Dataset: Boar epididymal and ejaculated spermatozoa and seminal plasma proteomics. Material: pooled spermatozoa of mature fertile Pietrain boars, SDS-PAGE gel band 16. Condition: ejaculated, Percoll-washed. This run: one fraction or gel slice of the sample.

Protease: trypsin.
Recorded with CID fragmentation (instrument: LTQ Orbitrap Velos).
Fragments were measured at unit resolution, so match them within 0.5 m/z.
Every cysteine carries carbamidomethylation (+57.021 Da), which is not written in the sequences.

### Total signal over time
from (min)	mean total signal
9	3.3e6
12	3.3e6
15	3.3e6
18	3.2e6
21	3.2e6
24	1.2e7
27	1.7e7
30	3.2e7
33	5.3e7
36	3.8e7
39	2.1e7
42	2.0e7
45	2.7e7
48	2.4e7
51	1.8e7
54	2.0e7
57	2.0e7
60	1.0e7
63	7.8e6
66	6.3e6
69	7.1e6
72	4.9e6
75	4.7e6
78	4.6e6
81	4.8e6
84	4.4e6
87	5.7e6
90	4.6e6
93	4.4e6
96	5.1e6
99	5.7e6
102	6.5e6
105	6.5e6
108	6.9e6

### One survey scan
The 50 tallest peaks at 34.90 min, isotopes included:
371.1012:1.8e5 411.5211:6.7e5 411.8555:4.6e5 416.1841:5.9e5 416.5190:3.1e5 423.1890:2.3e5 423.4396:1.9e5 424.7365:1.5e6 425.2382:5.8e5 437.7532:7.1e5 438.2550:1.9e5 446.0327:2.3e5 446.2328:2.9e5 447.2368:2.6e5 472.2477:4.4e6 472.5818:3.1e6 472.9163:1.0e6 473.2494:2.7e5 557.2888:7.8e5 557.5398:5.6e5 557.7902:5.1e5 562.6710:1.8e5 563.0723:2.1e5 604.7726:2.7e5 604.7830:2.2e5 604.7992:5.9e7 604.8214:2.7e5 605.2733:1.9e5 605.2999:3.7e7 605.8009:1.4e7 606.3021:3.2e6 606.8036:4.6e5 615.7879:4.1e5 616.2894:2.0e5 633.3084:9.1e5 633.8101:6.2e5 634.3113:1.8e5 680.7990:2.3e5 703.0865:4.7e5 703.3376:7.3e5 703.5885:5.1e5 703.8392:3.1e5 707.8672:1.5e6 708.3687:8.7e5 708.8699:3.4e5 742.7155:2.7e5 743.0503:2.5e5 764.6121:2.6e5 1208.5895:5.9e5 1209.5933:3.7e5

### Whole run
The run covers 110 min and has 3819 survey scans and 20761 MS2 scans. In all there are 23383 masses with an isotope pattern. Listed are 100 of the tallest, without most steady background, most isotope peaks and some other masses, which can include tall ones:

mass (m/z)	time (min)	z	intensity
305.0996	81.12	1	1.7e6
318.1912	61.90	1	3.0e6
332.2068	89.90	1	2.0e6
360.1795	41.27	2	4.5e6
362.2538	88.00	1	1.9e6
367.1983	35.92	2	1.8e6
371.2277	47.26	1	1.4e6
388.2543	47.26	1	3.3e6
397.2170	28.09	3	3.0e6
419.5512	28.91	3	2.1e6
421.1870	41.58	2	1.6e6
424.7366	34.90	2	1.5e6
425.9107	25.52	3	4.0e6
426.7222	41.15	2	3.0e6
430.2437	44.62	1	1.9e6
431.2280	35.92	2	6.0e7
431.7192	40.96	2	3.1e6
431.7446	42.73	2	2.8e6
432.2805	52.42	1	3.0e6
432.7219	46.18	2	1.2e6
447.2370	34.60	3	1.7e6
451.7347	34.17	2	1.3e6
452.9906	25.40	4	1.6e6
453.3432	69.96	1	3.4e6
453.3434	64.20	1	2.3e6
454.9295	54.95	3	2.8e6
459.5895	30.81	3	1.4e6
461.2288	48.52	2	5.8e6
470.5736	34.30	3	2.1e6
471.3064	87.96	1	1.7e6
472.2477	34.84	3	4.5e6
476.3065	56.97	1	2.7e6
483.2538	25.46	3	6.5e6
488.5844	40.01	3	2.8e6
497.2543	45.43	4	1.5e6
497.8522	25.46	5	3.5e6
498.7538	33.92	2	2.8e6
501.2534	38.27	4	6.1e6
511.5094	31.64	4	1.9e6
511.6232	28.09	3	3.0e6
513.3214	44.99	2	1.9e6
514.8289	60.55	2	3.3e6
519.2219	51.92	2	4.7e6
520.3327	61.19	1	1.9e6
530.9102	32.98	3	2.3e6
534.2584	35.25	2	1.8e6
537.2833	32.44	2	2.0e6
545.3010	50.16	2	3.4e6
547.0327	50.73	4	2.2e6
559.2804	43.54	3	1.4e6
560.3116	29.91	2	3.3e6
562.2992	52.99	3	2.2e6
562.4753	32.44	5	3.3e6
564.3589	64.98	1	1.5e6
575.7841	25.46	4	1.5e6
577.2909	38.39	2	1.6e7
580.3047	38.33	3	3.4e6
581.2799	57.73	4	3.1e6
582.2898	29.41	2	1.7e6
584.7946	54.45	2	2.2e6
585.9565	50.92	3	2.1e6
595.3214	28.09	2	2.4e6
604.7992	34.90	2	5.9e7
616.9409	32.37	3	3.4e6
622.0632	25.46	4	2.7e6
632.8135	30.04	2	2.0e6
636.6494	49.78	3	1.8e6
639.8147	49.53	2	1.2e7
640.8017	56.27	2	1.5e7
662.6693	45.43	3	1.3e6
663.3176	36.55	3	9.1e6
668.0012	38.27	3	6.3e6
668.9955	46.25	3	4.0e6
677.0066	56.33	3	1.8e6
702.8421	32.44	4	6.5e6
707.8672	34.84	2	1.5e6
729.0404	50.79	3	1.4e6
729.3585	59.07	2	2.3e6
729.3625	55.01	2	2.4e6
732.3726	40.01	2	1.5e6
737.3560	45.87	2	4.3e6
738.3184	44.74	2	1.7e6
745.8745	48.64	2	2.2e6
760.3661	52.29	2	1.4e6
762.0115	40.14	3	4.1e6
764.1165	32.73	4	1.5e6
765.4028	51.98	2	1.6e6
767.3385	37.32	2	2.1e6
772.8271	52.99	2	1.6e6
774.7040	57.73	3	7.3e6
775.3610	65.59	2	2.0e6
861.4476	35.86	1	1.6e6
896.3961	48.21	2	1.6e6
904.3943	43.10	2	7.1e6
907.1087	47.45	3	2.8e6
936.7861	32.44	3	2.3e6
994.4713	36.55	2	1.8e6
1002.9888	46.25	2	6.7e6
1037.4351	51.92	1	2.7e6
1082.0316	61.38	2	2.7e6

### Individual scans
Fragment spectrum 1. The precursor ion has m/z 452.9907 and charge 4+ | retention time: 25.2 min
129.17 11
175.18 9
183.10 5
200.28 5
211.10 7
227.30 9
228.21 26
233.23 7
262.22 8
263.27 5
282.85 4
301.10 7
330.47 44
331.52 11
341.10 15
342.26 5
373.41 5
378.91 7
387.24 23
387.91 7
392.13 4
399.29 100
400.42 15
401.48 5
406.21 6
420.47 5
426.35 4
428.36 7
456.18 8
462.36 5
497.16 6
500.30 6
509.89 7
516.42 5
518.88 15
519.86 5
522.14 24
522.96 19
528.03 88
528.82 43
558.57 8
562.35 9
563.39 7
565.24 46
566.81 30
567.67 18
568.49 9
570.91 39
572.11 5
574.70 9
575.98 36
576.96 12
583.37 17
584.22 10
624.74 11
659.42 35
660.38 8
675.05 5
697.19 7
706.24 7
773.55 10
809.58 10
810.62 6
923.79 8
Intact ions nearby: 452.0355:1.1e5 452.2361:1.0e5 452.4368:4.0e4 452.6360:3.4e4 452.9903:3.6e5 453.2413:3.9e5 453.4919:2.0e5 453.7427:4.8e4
Peak annotations: 175.18 is y1 | 262.22 is y2 | 399.29 is y3 | 562.35 is y4 | 659.42 is y5 | 330.47 is y5++ | 773.55 is y6 | 387.24 is y6++ | 500.30 is y8++ | 528.03 is y13+++ | 570.91 is y14+++ | 228.21 is b2 | 518.88 is b9++ | 575.98 is b10++ | 624.74 is b11++ | 706.24 is b12++ | 426.35 is b4-H2O | 583.37 is b5-NH3 | 566.81 is b10-H2O++ | 400.42 is y3 isotope | 660.38 is y5 isotope
Leading candidate: VKTDRPLPENPYHSR
ID confidence: near certain
Source protein: NADH dehydrogenase [ubiquinone] 1 alpha subcomplex subunit 8 (NDUFA8, F1SLR1)

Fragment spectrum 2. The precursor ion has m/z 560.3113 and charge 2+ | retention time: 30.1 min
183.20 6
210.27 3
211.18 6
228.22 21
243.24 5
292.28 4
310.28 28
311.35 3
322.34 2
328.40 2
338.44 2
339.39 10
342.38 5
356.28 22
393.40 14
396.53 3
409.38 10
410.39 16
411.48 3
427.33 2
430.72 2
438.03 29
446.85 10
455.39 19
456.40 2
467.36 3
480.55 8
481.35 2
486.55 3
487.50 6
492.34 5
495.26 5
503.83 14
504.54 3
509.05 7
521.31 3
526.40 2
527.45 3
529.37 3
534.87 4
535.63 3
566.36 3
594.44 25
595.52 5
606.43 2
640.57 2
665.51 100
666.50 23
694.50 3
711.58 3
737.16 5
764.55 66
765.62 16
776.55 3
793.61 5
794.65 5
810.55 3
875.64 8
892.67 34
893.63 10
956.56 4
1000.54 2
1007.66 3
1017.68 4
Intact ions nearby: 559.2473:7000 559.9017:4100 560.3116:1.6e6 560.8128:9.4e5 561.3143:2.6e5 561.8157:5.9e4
Peak annotations: 310.28 is y2 | 409.38 is y3 | 480.55 is y4 | 594.44 is y5 | 665.51 is y6 | 764.55 is y7 | 892.67 is y8 | 446.85 is y8++ | 503.83 is y9++ | 228.22 is b2 | 356.28 is b3 | 455.39 is b4 | 526.40 is b5 | 640.57 is b6 | 711.58 is b7 | 810.55 is b8 | 292.28 is y2-H2O | 875.64 is y8-NH3 | 210.27 is b2-H2O | 211.18 is b2-NH3 | 338.44 is b3-H2O | 339.39 is b3-NH3 | 694.50 is b7-NH3 | 793.61 is b8-NH3 | 956.56 is b9-NH3 | 328.40 is a3 | 427.33 is a4 | 456.40 is b4 isotope | 481.35 is y4 isotope | 595.52 is y5 isotope | 666.50 is y6 isotope | 765.62 is y7 isotope | 893.63 is y8 isotope
Leading candidate: LNQVANAVYK
ID confidence: near certain
Source protein: IZUMO family member 4 (A0A4X1VU45)

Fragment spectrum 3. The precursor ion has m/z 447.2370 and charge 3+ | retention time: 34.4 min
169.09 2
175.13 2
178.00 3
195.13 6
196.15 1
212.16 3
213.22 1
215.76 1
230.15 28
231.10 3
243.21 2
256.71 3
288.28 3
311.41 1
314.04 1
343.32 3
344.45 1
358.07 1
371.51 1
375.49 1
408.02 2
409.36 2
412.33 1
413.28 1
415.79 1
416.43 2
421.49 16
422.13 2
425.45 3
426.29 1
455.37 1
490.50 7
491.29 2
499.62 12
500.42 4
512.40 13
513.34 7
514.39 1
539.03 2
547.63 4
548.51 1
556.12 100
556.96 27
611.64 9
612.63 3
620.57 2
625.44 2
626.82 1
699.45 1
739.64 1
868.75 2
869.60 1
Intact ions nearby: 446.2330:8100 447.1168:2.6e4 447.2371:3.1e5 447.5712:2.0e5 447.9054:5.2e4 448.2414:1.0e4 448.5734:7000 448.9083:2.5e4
Peak annotations: 288.28 is y2 | 425.45 is y3 | 512.40 is y4 | 256.71 is y4++ | 499.62 is y8++ | 556.12 is y9++ | 230.15 is b2 | 343.32 is b3 | 490.50 is y8-H2O++ | 212.16 is b2-H2O
Leading candidate: TQLEENISHLR
ID confidence: near certain
Source protein: MICOS complex subunit (APOO, A0A8D1MC70)

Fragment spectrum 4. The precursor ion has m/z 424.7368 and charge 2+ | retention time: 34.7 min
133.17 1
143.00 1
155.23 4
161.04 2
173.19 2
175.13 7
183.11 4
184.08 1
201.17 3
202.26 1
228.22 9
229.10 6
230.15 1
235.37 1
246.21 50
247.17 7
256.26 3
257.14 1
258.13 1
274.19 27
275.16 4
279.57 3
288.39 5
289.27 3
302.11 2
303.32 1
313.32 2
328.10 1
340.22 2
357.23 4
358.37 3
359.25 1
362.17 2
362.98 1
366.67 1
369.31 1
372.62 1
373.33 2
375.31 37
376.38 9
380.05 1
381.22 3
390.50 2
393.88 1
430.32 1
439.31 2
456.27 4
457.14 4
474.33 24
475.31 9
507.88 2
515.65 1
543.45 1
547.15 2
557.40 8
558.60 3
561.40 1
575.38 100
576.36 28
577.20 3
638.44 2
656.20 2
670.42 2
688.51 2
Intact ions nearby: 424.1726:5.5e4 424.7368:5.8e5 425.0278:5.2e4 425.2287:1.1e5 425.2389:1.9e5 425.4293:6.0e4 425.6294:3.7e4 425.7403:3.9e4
Peak annotations: 175.13 is y1 | 375.31 is y3 | 575.38 is y5 | 688.51 is y6 | 274.19 is b2 | 557.40 is y5-H2O | 256.26 is b2-H2O | 357.23 is b3-H2O | 246.21 is a2 | 474.33 is y4 or b4 | 376.38 is y3 isotope | 558.60 is y5-H2O isotope | 576.36 is y5 isotope
Leading candidate: CLTVSIR
ID confidence: near certain
Source protein: UPAR/Ly6 domain-containing protein (A0A8D1YW18)

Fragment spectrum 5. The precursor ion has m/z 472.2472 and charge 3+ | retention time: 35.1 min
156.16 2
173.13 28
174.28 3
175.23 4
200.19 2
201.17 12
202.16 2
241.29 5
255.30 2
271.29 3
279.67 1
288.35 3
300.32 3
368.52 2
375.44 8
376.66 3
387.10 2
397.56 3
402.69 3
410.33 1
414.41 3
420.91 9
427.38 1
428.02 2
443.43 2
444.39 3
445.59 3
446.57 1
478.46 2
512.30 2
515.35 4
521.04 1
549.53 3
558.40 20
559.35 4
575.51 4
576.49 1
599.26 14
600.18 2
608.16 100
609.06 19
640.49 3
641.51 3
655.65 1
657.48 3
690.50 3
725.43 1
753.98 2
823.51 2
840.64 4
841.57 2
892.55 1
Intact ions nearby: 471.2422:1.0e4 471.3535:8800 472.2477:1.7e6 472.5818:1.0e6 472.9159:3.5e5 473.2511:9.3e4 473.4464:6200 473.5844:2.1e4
Peak annotations: 175.23 is y1 | 288.35 is y2 | 375.44 is y3 | 575.51 is y5 | 690.50 is y6 | 608.16 is y11++ | 201.17 is b2 | 300.32 is b3 | 725.43 is b7 | 840.64 is b8 | 420.91 is b8++ | 271.29 is y2-NH3 | 444.39 is y4-H2O | 549.53 is y10-H2O++ | 173.13 is a2 | 558.40 is y10++ or y5-NH3 | 599.26 is y11-H2O++ or y11-NH3++ | 576.49 is y5 isotope | 841.57 is b8 isotope
Leading candidate: SLVSHSNDLSSLR
ID confidence: near certain
Source protein: Sperm acrosome associated 9 (A0A4X1T5H9)

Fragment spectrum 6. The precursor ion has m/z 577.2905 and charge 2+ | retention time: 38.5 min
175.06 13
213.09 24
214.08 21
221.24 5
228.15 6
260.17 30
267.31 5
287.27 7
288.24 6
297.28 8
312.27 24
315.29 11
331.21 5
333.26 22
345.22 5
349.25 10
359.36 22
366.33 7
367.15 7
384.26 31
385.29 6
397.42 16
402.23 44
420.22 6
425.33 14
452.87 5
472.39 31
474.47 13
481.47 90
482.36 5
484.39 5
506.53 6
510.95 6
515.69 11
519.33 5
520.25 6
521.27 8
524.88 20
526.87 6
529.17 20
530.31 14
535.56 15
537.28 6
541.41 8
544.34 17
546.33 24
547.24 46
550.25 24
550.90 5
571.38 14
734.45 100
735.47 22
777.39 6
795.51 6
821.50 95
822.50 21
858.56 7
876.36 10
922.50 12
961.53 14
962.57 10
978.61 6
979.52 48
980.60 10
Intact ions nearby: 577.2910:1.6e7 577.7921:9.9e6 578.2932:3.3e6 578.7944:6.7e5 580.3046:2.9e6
Peak annotations: 260.17 is y2 | 359.36 is y3 | 474.47 is y4 | 571.38 is y5 | 734.45 is y6 | 821.50 is y7 | 922.50 is y8 | 979.52 is y9 | 175.06 is b2 | 333.26 is b4 | 420.22 is b5 | 961.53 is y9-H2O | 481.47 is y9-H2O++ | 315.29 is b4-H2O | 402.23 is b5-H2O | 777.39 is b8-H2O | 876.36 is b9-H2O | 735.47 is y6 isotope | 822.50 is y7 isotope | 962.57 is y9-H2O isotope | 980.60 is y9 isotope
Leading candidate: SSGTSYPDVLK
ID confidence: near certain
Source protein: Serine protease 1 (PRSS1, P00760, Bos taurus), a common contaminant

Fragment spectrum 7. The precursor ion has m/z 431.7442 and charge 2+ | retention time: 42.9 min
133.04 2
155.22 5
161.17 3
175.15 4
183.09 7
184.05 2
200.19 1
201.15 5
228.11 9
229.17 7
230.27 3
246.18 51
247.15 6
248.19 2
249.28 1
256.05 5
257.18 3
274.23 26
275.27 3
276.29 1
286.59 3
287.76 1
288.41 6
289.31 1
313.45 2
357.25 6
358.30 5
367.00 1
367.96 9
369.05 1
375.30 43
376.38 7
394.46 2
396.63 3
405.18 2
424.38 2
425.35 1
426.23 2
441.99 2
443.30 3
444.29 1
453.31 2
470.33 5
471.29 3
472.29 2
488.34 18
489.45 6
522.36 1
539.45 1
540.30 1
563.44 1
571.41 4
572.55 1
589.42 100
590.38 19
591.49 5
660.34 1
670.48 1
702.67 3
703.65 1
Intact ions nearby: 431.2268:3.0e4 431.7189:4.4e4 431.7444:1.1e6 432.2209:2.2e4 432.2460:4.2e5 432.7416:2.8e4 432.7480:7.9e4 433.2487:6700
Peak annotations: 175.15 is y1 | 288.41 is y2 | 375.30 is y3 | 589.42 is y5 | 702.67 is y6 | 274.23 is b2 | 571.41 is y5-H2O | 133.04 is a1 | 246.18 is a2 | 488.34 is b4 or y4 | 376.38 is y3 isotope | 572.55 is y5-H2O isotope | 590.38 is y5 isotope | 703.65 is y6 isotope
Leading candidate: CLTLSIR
ID confidence: near certain
Source protein: UPAR/Ly6 domain-containing protein (A0A8D2C2K2)

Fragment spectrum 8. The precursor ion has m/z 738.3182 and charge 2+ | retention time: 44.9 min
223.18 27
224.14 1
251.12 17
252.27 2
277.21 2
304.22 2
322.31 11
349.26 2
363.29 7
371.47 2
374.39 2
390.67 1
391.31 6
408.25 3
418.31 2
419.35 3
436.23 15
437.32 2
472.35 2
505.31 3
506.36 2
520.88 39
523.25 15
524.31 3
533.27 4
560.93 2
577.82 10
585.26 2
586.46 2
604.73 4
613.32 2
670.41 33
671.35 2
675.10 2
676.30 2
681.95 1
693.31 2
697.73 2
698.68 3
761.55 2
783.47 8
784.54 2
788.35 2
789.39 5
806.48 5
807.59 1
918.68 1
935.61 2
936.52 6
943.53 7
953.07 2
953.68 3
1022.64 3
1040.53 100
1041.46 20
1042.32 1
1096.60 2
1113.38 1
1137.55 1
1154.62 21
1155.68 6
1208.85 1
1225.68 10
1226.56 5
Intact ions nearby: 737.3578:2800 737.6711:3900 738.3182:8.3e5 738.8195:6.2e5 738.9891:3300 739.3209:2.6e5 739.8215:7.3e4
Peak annotations: 363.29 is y3 | 523.25 is y4 | 670.41 is y5 | 783.47 is y6 | 943.53 is y7 | 472.35 is y7++ | 1040.53 is y8 | 520.88 is y8++ | 1154.62 is y9 | 577.82 is y9++ | 1225.68 is y10 | 613.32 is y10++ | 251.12 is b2 | 322.31 is b3 | 436.23 is b4 | 533.27 is b5 | 806.48 is b7 | 953.68 is b8 | 1022.64 is y8-H2O | 304.22 is b3-H2O | 418.31 is b4-H2O | 419.35 is b4-NH3 | 789.39 is b7-NH3 | 936.52 is b8-NH3 | 223.18 is a2 | 408.25 is a4 | 437.32 is b4 isotope | 524.31 is y4 isotope | 671.35 is y5 isotope | 784.54 is y6 isotope | 807.59 is b7 isotope | 1041.46 is y8 isotope | 1155.68 is y9 isotope | 1226.56 is y10 isotope
Leading candidate: SYANPCIFCSEK
ID confidence: near certain
Source protein: Sperm-associated acrosin inhibitor (P26461)

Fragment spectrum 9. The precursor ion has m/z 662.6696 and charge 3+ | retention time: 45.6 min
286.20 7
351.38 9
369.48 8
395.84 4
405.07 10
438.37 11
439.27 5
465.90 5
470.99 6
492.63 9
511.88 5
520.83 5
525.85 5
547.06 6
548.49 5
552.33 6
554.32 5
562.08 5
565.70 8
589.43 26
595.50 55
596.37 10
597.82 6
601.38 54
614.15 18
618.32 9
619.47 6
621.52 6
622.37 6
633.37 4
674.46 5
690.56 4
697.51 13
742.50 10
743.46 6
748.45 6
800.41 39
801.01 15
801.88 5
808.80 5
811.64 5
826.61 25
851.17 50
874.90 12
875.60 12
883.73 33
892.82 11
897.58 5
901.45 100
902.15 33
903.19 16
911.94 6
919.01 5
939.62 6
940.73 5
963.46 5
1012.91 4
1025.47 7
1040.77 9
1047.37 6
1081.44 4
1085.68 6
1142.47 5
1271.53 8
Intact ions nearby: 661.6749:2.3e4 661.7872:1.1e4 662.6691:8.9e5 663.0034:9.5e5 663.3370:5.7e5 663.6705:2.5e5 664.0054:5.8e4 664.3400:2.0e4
Peak annotations: 438.37 is y4 | 697.51 is y6 | 826.61 is y7 | 939.62 is y8 | 1040.77 is y9 | 520.83 is y9++ | 614.15 is y10++ | 800.41 is y13++ | 851.17 is y14++ | 901.45 is y15++ | 601.38 is y15+++ | 286.20 is b3 | 548.49 is y5-H2O | 892.82 is y15-H2O++ | 369.48 is b4-H2O | 742.50 is b7-H2O
Leading candidate: ALTTNCVWTIEMKPGHK
ID confidence: near certain
Source protein: Carbohydrate-binding protein AQN-3 (P24020) (or a close relative)

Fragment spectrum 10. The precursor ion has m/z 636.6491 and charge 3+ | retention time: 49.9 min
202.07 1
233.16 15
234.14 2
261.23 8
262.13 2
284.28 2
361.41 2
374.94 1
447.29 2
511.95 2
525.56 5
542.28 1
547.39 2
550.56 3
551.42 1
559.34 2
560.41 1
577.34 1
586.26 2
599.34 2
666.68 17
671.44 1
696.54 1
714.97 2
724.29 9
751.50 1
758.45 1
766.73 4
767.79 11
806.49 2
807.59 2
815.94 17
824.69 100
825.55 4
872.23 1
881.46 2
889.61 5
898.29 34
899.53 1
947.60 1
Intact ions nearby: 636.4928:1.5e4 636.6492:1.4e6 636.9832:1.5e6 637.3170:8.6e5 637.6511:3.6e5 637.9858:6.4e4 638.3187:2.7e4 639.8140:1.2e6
Peak annotations: 361.41 is y3 | 806.49 is y6 | 525.56 is y8++ | 666.68 is y11++ | 724.29 is y12++ | 767.79 is y13++ | 824.69 is y14++ | 898.29 is y15++ | 261.23 is b2 | 881.46 is b15++ | 233.16 is a2
Leading candidate: IFNSDGPQKDCVWTIK
ID confidence: near certain
Source protein: Carbohydrate-binding protein AWN (P26776)

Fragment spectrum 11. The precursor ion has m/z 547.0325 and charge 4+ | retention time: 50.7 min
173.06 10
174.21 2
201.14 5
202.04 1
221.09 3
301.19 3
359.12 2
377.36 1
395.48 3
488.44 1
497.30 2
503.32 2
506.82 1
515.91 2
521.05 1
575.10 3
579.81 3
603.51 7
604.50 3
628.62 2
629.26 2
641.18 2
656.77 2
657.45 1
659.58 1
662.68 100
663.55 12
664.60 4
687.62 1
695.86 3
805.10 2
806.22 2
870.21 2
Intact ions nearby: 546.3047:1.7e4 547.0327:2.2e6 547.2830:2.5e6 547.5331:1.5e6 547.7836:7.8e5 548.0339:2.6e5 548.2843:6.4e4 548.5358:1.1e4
Peak annotations: 301.19 is y5++ | 603.51 is y10++ | 805.10 is y13++ | 579.81 is y14+++ | 662.68 is y16+++ | 201.14 is b2 | 173.06 is a2
Leading candidate: TVTFQQFQEAM(+15.99)KELGQKR
ID confidence: near certain
Source protein: Tubulin polymerization promoting protein family member 2 (TPPP2, A0A8D0QLY7)

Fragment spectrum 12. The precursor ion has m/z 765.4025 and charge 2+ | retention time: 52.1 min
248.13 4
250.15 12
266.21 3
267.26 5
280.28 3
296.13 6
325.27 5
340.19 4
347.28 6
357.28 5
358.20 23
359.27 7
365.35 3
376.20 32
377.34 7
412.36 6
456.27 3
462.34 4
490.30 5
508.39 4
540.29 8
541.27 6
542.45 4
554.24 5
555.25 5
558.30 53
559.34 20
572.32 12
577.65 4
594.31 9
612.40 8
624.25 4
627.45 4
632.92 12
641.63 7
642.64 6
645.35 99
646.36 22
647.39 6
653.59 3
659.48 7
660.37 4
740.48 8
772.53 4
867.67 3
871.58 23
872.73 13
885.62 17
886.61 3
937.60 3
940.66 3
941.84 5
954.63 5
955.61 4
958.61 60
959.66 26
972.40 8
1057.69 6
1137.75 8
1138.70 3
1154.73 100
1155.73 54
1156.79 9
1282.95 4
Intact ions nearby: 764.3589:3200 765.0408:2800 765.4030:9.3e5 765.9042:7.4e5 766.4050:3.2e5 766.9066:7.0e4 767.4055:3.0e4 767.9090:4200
Peak annotations: 347.28 is y3 | 558.30 is y5 | 645.35 is y6 | 871.58 is y8 | 958.61 is y9 | 1057.69 is y10 | 1154.73 is y11 | 248.13 is b2 | 376.20 is b3 | 572.32 is b5 | 659.48 is b6 | 772.53 is b7 | 885.62 is b8 | 972.40 is b9 | 540.29 is y5-H2O | 627.45 is y6-H2O | 740.48 is y7-H2O | 940.66 is y9-H2O | 1137.75 is y11-NH3 | 632.92 is y12-H2O++ | 358.20 is b3-H2O | 456.27 is b4-NH3 | 554.24 is b5-H2O | 555.25 is b5-NH3 | 954.63 is b9-H2O | 377.34 is b3 isotope | 559.34 is y5 isotope | 646.36 is y6 isotope | 660.37 is b6 isotope | 872.73 is y8 isotope | 886.61 is b8 isotope | 959.66 is y9 isotope | 1138.70 is y11-NH3 isotope | 1155.73 is y11 isotope
Leading candidate: CSQPVSILSPNSLK
ID confidence: near certain
Source protein: Acrosin-binding protein (ACRBP, Q29016)

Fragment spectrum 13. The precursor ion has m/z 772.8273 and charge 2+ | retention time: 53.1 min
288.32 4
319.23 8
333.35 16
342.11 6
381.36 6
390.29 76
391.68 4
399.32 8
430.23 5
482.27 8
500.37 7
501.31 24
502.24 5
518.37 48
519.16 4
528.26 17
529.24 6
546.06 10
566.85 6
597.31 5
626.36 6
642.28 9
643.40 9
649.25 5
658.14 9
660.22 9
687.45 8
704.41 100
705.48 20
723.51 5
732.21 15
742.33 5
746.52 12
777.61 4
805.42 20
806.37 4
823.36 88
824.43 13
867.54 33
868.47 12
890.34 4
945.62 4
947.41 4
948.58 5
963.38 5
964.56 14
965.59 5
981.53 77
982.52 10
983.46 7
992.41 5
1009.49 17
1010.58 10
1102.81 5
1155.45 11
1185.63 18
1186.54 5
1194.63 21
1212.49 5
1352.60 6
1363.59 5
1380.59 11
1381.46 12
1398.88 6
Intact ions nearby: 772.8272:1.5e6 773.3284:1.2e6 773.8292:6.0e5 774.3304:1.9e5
Peak annotations: 333.35 is y2 | 390.29 is y3 | 518.37 is y4 | 704.41 is y5 | 867.54 is y6 | 981.53 is y7 | 1185.63 is y9 | 658.14 is y10++ | 1155.45 is b9 | 1212.49 is b10 | 500.37 is y4-H2O | 501.31 is y4-NH3 | 687.45 is y5-NH3 | 964.56 is y7-NH3 | 342.11 is b3-H2O | 399.32 is b4-H2O | 660.22 is b6-H2O | 823.36 is b7-H2O | 1009.49 is b8-H2O | 1194.63 is b10-H2O | 1380.59 is b11-H2O | 502.24 is y4-NH3 isotope | 705.48 is y5 isotope | 824.43 is b7-H2O isotope | 868.47 is y6 isotope | 965.59 is y7-NH3 isotope | 982.52 is y7 isotope | 1010.58 is b8-H2O isotope | 1186.54 is y9 isotope
Leading candidate: ETEGM(+15.99)NYWQGWK
ID confidence: near certain
Source protein: Lysozyme-like protein 1 (LOC100517051, A0A8D0UA14)

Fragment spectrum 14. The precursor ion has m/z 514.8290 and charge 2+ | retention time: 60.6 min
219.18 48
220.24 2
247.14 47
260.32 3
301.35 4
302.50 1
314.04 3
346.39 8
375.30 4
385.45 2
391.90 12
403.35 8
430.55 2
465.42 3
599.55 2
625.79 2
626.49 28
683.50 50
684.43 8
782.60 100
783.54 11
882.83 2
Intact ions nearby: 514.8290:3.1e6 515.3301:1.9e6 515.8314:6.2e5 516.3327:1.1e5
Peak annotations: 260.32 is y2 | 430.55 is y4 | 626.49 is y6 | 314.04 is y6++ | 683.50 is y7 | 782.60 is y8 | 391.90 is y8++ | 465.42 is y9++ | 247.14 is b2 | 346.39 is b3 | 403.35 is b4 | 599.55 is b6 | 882.83 is b9 | 219.18 is a2 | 375.30 is a4 | 684.43 is y7 isotope | 783.54 is y8 isotope
Leading candidate: VFVGPVGLIK
ID confidence: near certain
Source protein: Jacalin-type lectin domain-containing protein (A0A4X1VUI6)

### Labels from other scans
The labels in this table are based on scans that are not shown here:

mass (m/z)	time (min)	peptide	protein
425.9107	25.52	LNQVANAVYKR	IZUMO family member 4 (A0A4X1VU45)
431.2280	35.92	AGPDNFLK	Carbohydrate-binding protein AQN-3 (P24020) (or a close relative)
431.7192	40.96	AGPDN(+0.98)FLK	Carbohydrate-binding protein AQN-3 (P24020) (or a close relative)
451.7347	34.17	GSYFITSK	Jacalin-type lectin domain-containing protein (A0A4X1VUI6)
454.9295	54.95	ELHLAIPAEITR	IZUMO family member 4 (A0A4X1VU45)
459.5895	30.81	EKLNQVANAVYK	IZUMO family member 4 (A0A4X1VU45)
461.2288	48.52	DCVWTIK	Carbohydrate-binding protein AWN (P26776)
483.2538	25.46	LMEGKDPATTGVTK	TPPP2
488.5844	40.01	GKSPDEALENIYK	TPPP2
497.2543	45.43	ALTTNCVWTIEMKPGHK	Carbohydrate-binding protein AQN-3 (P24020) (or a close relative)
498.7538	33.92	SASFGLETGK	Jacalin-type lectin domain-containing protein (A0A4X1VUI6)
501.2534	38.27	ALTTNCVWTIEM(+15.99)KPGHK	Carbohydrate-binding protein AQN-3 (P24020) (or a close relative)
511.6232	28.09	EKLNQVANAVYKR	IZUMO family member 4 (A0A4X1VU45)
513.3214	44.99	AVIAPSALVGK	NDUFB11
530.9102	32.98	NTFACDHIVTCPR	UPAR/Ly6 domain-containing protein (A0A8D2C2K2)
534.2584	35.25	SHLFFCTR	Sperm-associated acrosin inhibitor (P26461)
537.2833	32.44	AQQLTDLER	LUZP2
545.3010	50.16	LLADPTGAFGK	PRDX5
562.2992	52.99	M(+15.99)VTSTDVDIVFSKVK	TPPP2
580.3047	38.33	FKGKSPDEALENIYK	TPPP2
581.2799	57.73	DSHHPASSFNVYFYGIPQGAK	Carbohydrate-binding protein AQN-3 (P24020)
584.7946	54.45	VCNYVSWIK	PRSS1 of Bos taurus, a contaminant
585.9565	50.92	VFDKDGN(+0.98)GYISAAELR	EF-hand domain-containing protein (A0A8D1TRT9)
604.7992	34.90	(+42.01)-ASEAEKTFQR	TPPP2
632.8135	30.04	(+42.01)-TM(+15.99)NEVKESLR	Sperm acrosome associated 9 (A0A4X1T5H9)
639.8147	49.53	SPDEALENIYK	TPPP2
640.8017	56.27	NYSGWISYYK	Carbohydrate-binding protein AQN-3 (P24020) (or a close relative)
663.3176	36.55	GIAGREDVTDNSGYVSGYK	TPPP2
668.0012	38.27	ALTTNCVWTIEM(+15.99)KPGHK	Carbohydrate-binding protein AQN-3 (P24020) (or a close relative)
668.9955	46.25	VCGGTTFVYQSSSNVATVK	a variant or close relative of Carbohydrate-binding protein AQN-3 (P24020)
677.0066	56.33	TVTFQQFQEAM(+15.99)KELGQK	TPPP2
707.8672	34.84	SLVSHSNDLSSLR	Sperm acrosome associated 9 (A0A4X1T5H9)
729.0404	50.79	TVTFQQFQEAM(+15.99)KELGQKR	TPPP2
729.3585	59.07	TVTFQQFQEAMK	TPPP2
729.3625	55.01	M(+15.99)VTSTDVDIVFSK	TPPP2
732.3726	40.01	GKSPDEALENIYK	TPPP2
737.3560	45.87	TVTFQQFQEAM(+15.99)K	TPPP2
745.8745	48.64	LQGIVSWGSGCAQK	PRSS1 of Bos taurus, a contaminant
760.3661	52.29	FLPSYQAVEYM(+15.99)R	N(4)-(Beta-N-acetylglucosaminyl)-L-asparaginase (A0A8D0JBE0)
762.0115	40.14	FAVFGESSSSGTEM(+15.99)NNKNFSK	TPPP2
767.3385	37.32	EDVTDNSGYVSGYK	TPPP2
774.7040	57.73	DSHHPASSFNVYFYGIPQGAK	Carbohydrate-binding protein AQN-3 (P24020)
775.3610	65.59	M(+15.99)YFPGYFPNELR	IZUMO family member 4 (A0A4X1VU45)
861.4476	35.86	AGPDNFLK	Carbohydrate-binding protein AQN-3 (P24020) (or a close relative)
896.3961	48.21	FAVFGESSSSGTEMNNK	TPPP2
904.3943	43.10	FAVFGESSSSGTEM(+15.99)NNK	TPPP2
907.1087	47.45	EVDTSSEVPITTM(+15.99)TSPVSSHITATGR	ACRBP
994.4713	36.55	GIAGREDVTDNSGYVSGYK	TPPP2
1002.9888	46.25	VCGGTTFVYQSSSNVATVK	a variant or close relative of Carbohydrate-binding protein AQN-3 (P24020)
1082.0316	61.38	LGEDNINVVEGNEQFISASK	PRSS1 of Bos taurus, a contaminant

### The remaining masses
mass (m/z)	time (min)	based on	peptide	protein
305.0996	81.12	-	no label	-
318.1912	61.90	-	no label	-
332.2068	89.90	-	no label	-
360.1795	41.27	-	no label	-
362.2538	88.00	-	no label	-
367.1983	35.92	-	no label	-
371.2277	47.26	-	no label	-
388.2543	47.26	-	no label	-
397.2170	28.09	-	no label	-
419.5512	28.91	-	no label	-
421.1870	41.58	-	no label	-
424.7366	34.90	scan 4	CLTVSIR	UPAR/Ly6 domain-containing protein (A0A8D1YW18)
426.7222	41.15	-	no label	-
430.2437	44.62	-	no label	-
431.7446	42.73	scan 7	CLTLSIR	UPAR/Ly6 domain-containing protein (A0A8D2C2K2)
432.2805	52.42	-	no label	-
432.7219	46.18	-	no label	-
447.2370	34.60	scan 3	TQLEENISHLR	APOO
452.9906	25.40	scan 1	VKTDRPLPENPYHSR	NDUFA8
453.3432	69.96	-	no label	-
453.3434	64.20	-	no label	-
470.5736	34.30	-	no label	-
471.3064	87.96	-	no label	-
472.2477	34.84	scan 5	SLVSHSNDLSSLR	Sperm acrosome associated 9 (A0A4X1T5H9)
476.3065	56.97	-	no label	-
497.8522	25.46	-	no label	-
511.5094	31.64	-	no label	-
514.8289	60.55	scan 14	VFVGPVGLIK	Jacalin-type lectin domain-containing protein (A0A4X1VUI6)
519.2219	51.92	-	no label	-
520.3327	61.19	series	likely an ethoxylated polymer, one of a series 44.026 Da apart in neutral mass	-
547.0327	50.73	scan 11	TVTFQQFQEAM(+15.99)KELGQKR	TPPP2
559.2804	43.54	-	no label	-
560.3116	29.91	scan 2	LNQVANAVYK	IZUMO family member 4 (A0A4X1VU45)
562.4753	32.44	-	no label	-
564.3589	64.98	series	likely an ethoxylated polymer, one of a series 44.026 Da apart in neutral mass	-
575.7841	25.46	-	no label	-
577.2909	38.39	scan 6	SSGTSYPDVLK	PRSS1 of Bos taurus, a contaminant
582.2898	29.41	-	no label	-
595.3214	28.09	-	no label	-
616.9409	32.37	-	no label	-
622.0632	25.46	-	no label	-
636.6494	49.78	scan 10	IFNSDGPQKDCVWTIK	Carbohydrate-binding protein AWN (P26776)
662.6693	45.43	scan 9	ALTTNCVWTIEMKPGHK	Carbohydrate-binding protein AQN-3 (P24020) (or a close relative)
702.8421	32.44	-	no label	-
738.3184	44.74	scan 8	SYANPCIFCSEK	Sperm-associated acrosin inhibitor (P26461)
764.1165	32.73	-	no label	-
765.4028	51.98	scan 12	CSQPVSILSPNSLK	ACRBP
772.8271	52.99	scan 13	ETEGM(+15.99)NYWQGWK	Lysozyme-like protein 1 (A0A8D0UA14)
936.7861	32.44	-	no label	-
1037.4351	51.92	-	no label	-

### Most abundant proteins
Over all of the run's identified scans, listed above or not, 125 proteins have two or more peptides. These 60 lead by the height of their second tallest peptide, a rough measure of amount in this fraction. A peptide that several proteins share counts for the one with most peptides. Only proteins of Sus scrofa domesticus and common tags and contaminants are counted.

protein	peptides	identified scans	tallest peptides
Carbohydrate-binding protein AQN-3 (P24020)	23	514	6.0e7 1.5e7 7.3e6
Tubulin polymerization promoting protein family member 2 (TPPP2, A0A8D0QLY7)	32	694	5.9e7 1.2e7 9.1e6
IZUMO family member 4 (A0A4X1VU45)	12	154	4.0e6 3.3e6 3.0e6
Jacalin-type lectin domain-containing protein (A0A4X1VUI6)	8	70	3.3e6 2.8e6 1.3e6
Serine protease 1 (PRSS1, P00760, Bos taurus), a common contaminant	9	102	1.6e7 2.7e6 2.2e6
UPAR/Ly6 domain-containing protein (A0A8D2C2K2)	6	58	2.8e6 2.3e6 9.2e5
Sperm acrosome associated 9 (A0A4X1T5H9)	12	140	4.5e6 2.0e6 1.2e6
Carbohydrate-binding protein AWN (P26776)	11	102	5.8e6 1.8e6 8.0e5
Sperm-associated acrosin inhibitor (P26461)	8	35	1.8e6 1.7e6 5.3e5
Acrosin-binding protein (ACRBP, Q29016)	18	138	2.8e6 1.6e6 4.2e5
Peroxiredoxin-5 (PRDX5, A0A8D1M4N8)	16	153	3.4e6 1.3e6 1.1e6
Lysozyme-like protein 1 (LOC100517051, A0A8D0UA14)	12	103	1.6e6 1.1e6 7.9e5
MICOS complex subunit (APOO, A0A8D1MC70)	8	51	1.7e6 1.1e6 8.3e5
NADH dehydrogenase [ubiquinone] 1 alpha subcomplex subunit 8 (NDUFA8, F1SLR1)	10	80	1.6e6 8.5e5 6.9e5
Calcium-binding tyrosine phosphorylation-regulated protein (CABYR, A0A5G2R5J1)	6	20	8.8e5 8.5e5 3.4e5
N(4)-(Beta-N-acetylglucosaminyl)-L-asparaginase (A0A8D0JBE0)	6	66	1.4e6 8.4e5 4.3e5
Major seminal plasma glycoprotein PSP-I (P35495)	12	89	9.3e5 6.9e5 6.0e5
EF-hand domain-containing protein (A0A8D1TRT9)	8	103	2.1e6 5.4e5 3.8e5
Zona pellucida-binding protein 1 (ZPBP, Q29108)	9	29	1.1e6 5.4e5 4.8e5
UPAR/Ly6 domain-containing protein (A0A8D1YW18)	2	7	1.5e6 5.0e5
Leucine zipper protein 2 (LUZP2, A0A8D0WZU1)	13	42	2.0e6 4.6e5 4.3e5
Transmembrane protein 190 (TMEM190, A0A8D1UJD2)	3	20	7.2e5 4.0e5 2.3e5
Seminal plasma protein pB1 (P80964)	3	20	3.8e5 3.0e5 9.3e4
NADH dehydrogenase [ubiquinone] 1 beta subcomplex subunit 11, mitochondrial (NDUFB11, A0A8D0MYP2)	3	14	1.9e6 2.8e5 2.9e4
Cilia and flagella associated protein 144 (CFAP144, F1SFB7)	9	56	4.8e5 2.7e5 2.0e5
Testis expressed 54 (TEX54, A0A8W4FMD0)	9	27	8.2e5 2.6e5 2.2e5
ADP-ribosylation factor 6 (ARF6, Q007T5)	5	17	3.6e5 2.5e5 3.3e4
Signal peptidase complex catalytic subunit SEC11 (SEC11A, A0A8D0UYI8)	5	13	2.5e5 2.5e5 2.7e4
NADH dehydrogenase [ubiquinone] 1 beta subcomplex subunit 7 (NDUFB7, F1SCH1)	7	47	4.4e5 2.4e5 2.2e5
Major seminal plasma glycoprotein PSP-II (P35496)	4	26	3.0e5 2.3e5 1.9e4
Protein MENT (C4H1orf56, A0A8D0XNL4)	10	53	4.4e5 2.2e5 1.8e5
NADH dehydrogenase [ubiquinone] 1 beta subcomplex subunit 6 (NDUFB6, Q29259)	7	25	1.2e6 2.2e5 1.6e5
Trafficking protein particle complex subunit (TRAPPC3, A0A4X1VYV4)	4	16	2.3e5 2.2e5 1.2e5
Tubulin alpha chain (LOC100155138, A0A5G2R278)	6	23	3.3e5 2.0e5 5.9e4
UPAR/Ly6 domain-containing protein (A0A8D0KAB6)	5	23	3.3e5 2.0e5 4.4e4
Alpha-S2-casein (CSN1S2, P02663, Bos taurus), a common contaminant	5	14	4.5e5 1.9e5 7.0e4
Sperm acrosome associated 4 (SPACA4, D5K890)	4	23	5.7e5 1.8e5 1.1e5
Zonadhesin (ZAN, Q28983)	7	18	2.4e5 1.7e5 6.0e4
Acrosomal vesicle protein 1 (ACRV1, D3K5J6)	5	18	1.2e6 1.5e5 4.2e4
Uncharacterized protein (A0A4X1TU32)	4	13	1.5e5 1.5e5 1.3e5
Kappa-casein (CSN3, P02668, Bos taurus), a common contaminant	3	13	1.8e5 1.5e5 3800
Acrosin (ACR, P08001)	11	37	3.0e5 1.4e5 5.6e4
Receptor expression-enhancing protein 6 (REEP6, A0A8D0W8W5)	4	18	4.3e5 1.4e5 1.1e5
Phosphatidylethanolamine binding protein 4 (PEBP4, A0A4X1VEI0)	5	20	2.9e5 1.3e5 7.7e4
Uncharacterized protein (A0A8D0SLH5)	5	17	4.4e5 1.3e5 1.1e5
Cilia and flagella associated protein 90 (CFAP90, A0A4X1TJ73)	6	20	2.8e5 1.2e5 1.2e5
RAB2A, member RAS oncogene family (RAB2A, A0A0B8RSC2)	8	19	1.4e5 1.1e5 1.1e5
Bis(5'-nucleosyl)-tetraphosphatase [asymmetrical] (NUDT2, P50584)	3	8	1.2e5 1.1e5 5.5e4
Sperm acrosome membrane-associated protein 3 (SPACA3, A0A8D0NQ40)	2	7	1.2e5 1.1e5
Transmembrane protein 65 (A0A8D1ZFZ8)	3	11	1.1e5 1.0e5 4.9e4
Membrane cofactor protein (LOC100736569, A0A8D1VQH9)	2	6	2.9e5 1.0e5
Cytochrome b5 (A0A4X1SFP3)	2	3	1.3e5 1.0e5
Ferritin (FTMT, A0A8D1NHQ0)	7	16	1.2e5 9.6e4 3.6e4
Actin-associated protein FAM107A (FAM3D, A0A5G2R7E3)	5	22	1.3e5 9.2e4 8.1e4
Sperm acrosome membrane-associated protein 1 (SPACA1, D5K8A9)	5	19	1.7e5 9.1e4 5.9e4
Ferritin (A0A8D0ZSF0)	2	5	4.2e5 9.1e4
Arylsulfatase A (A0A8D1BDQ3)	5	14	1.2e5 8.4e4 8300
Uncharacterized protein (A0A8D1E8J2)	5	14	1.0e5 8.2e4 4.8e4
Mitochondrial pyruvate carrier (A0A8D0V056)	3	7	1.1e5 8.2e4 5.2e4
Cytochrome c oxidase subunit 4 (COX4I1, A0A5G2QPD2)	4	11	8.9e4 8.1e4 3.6e4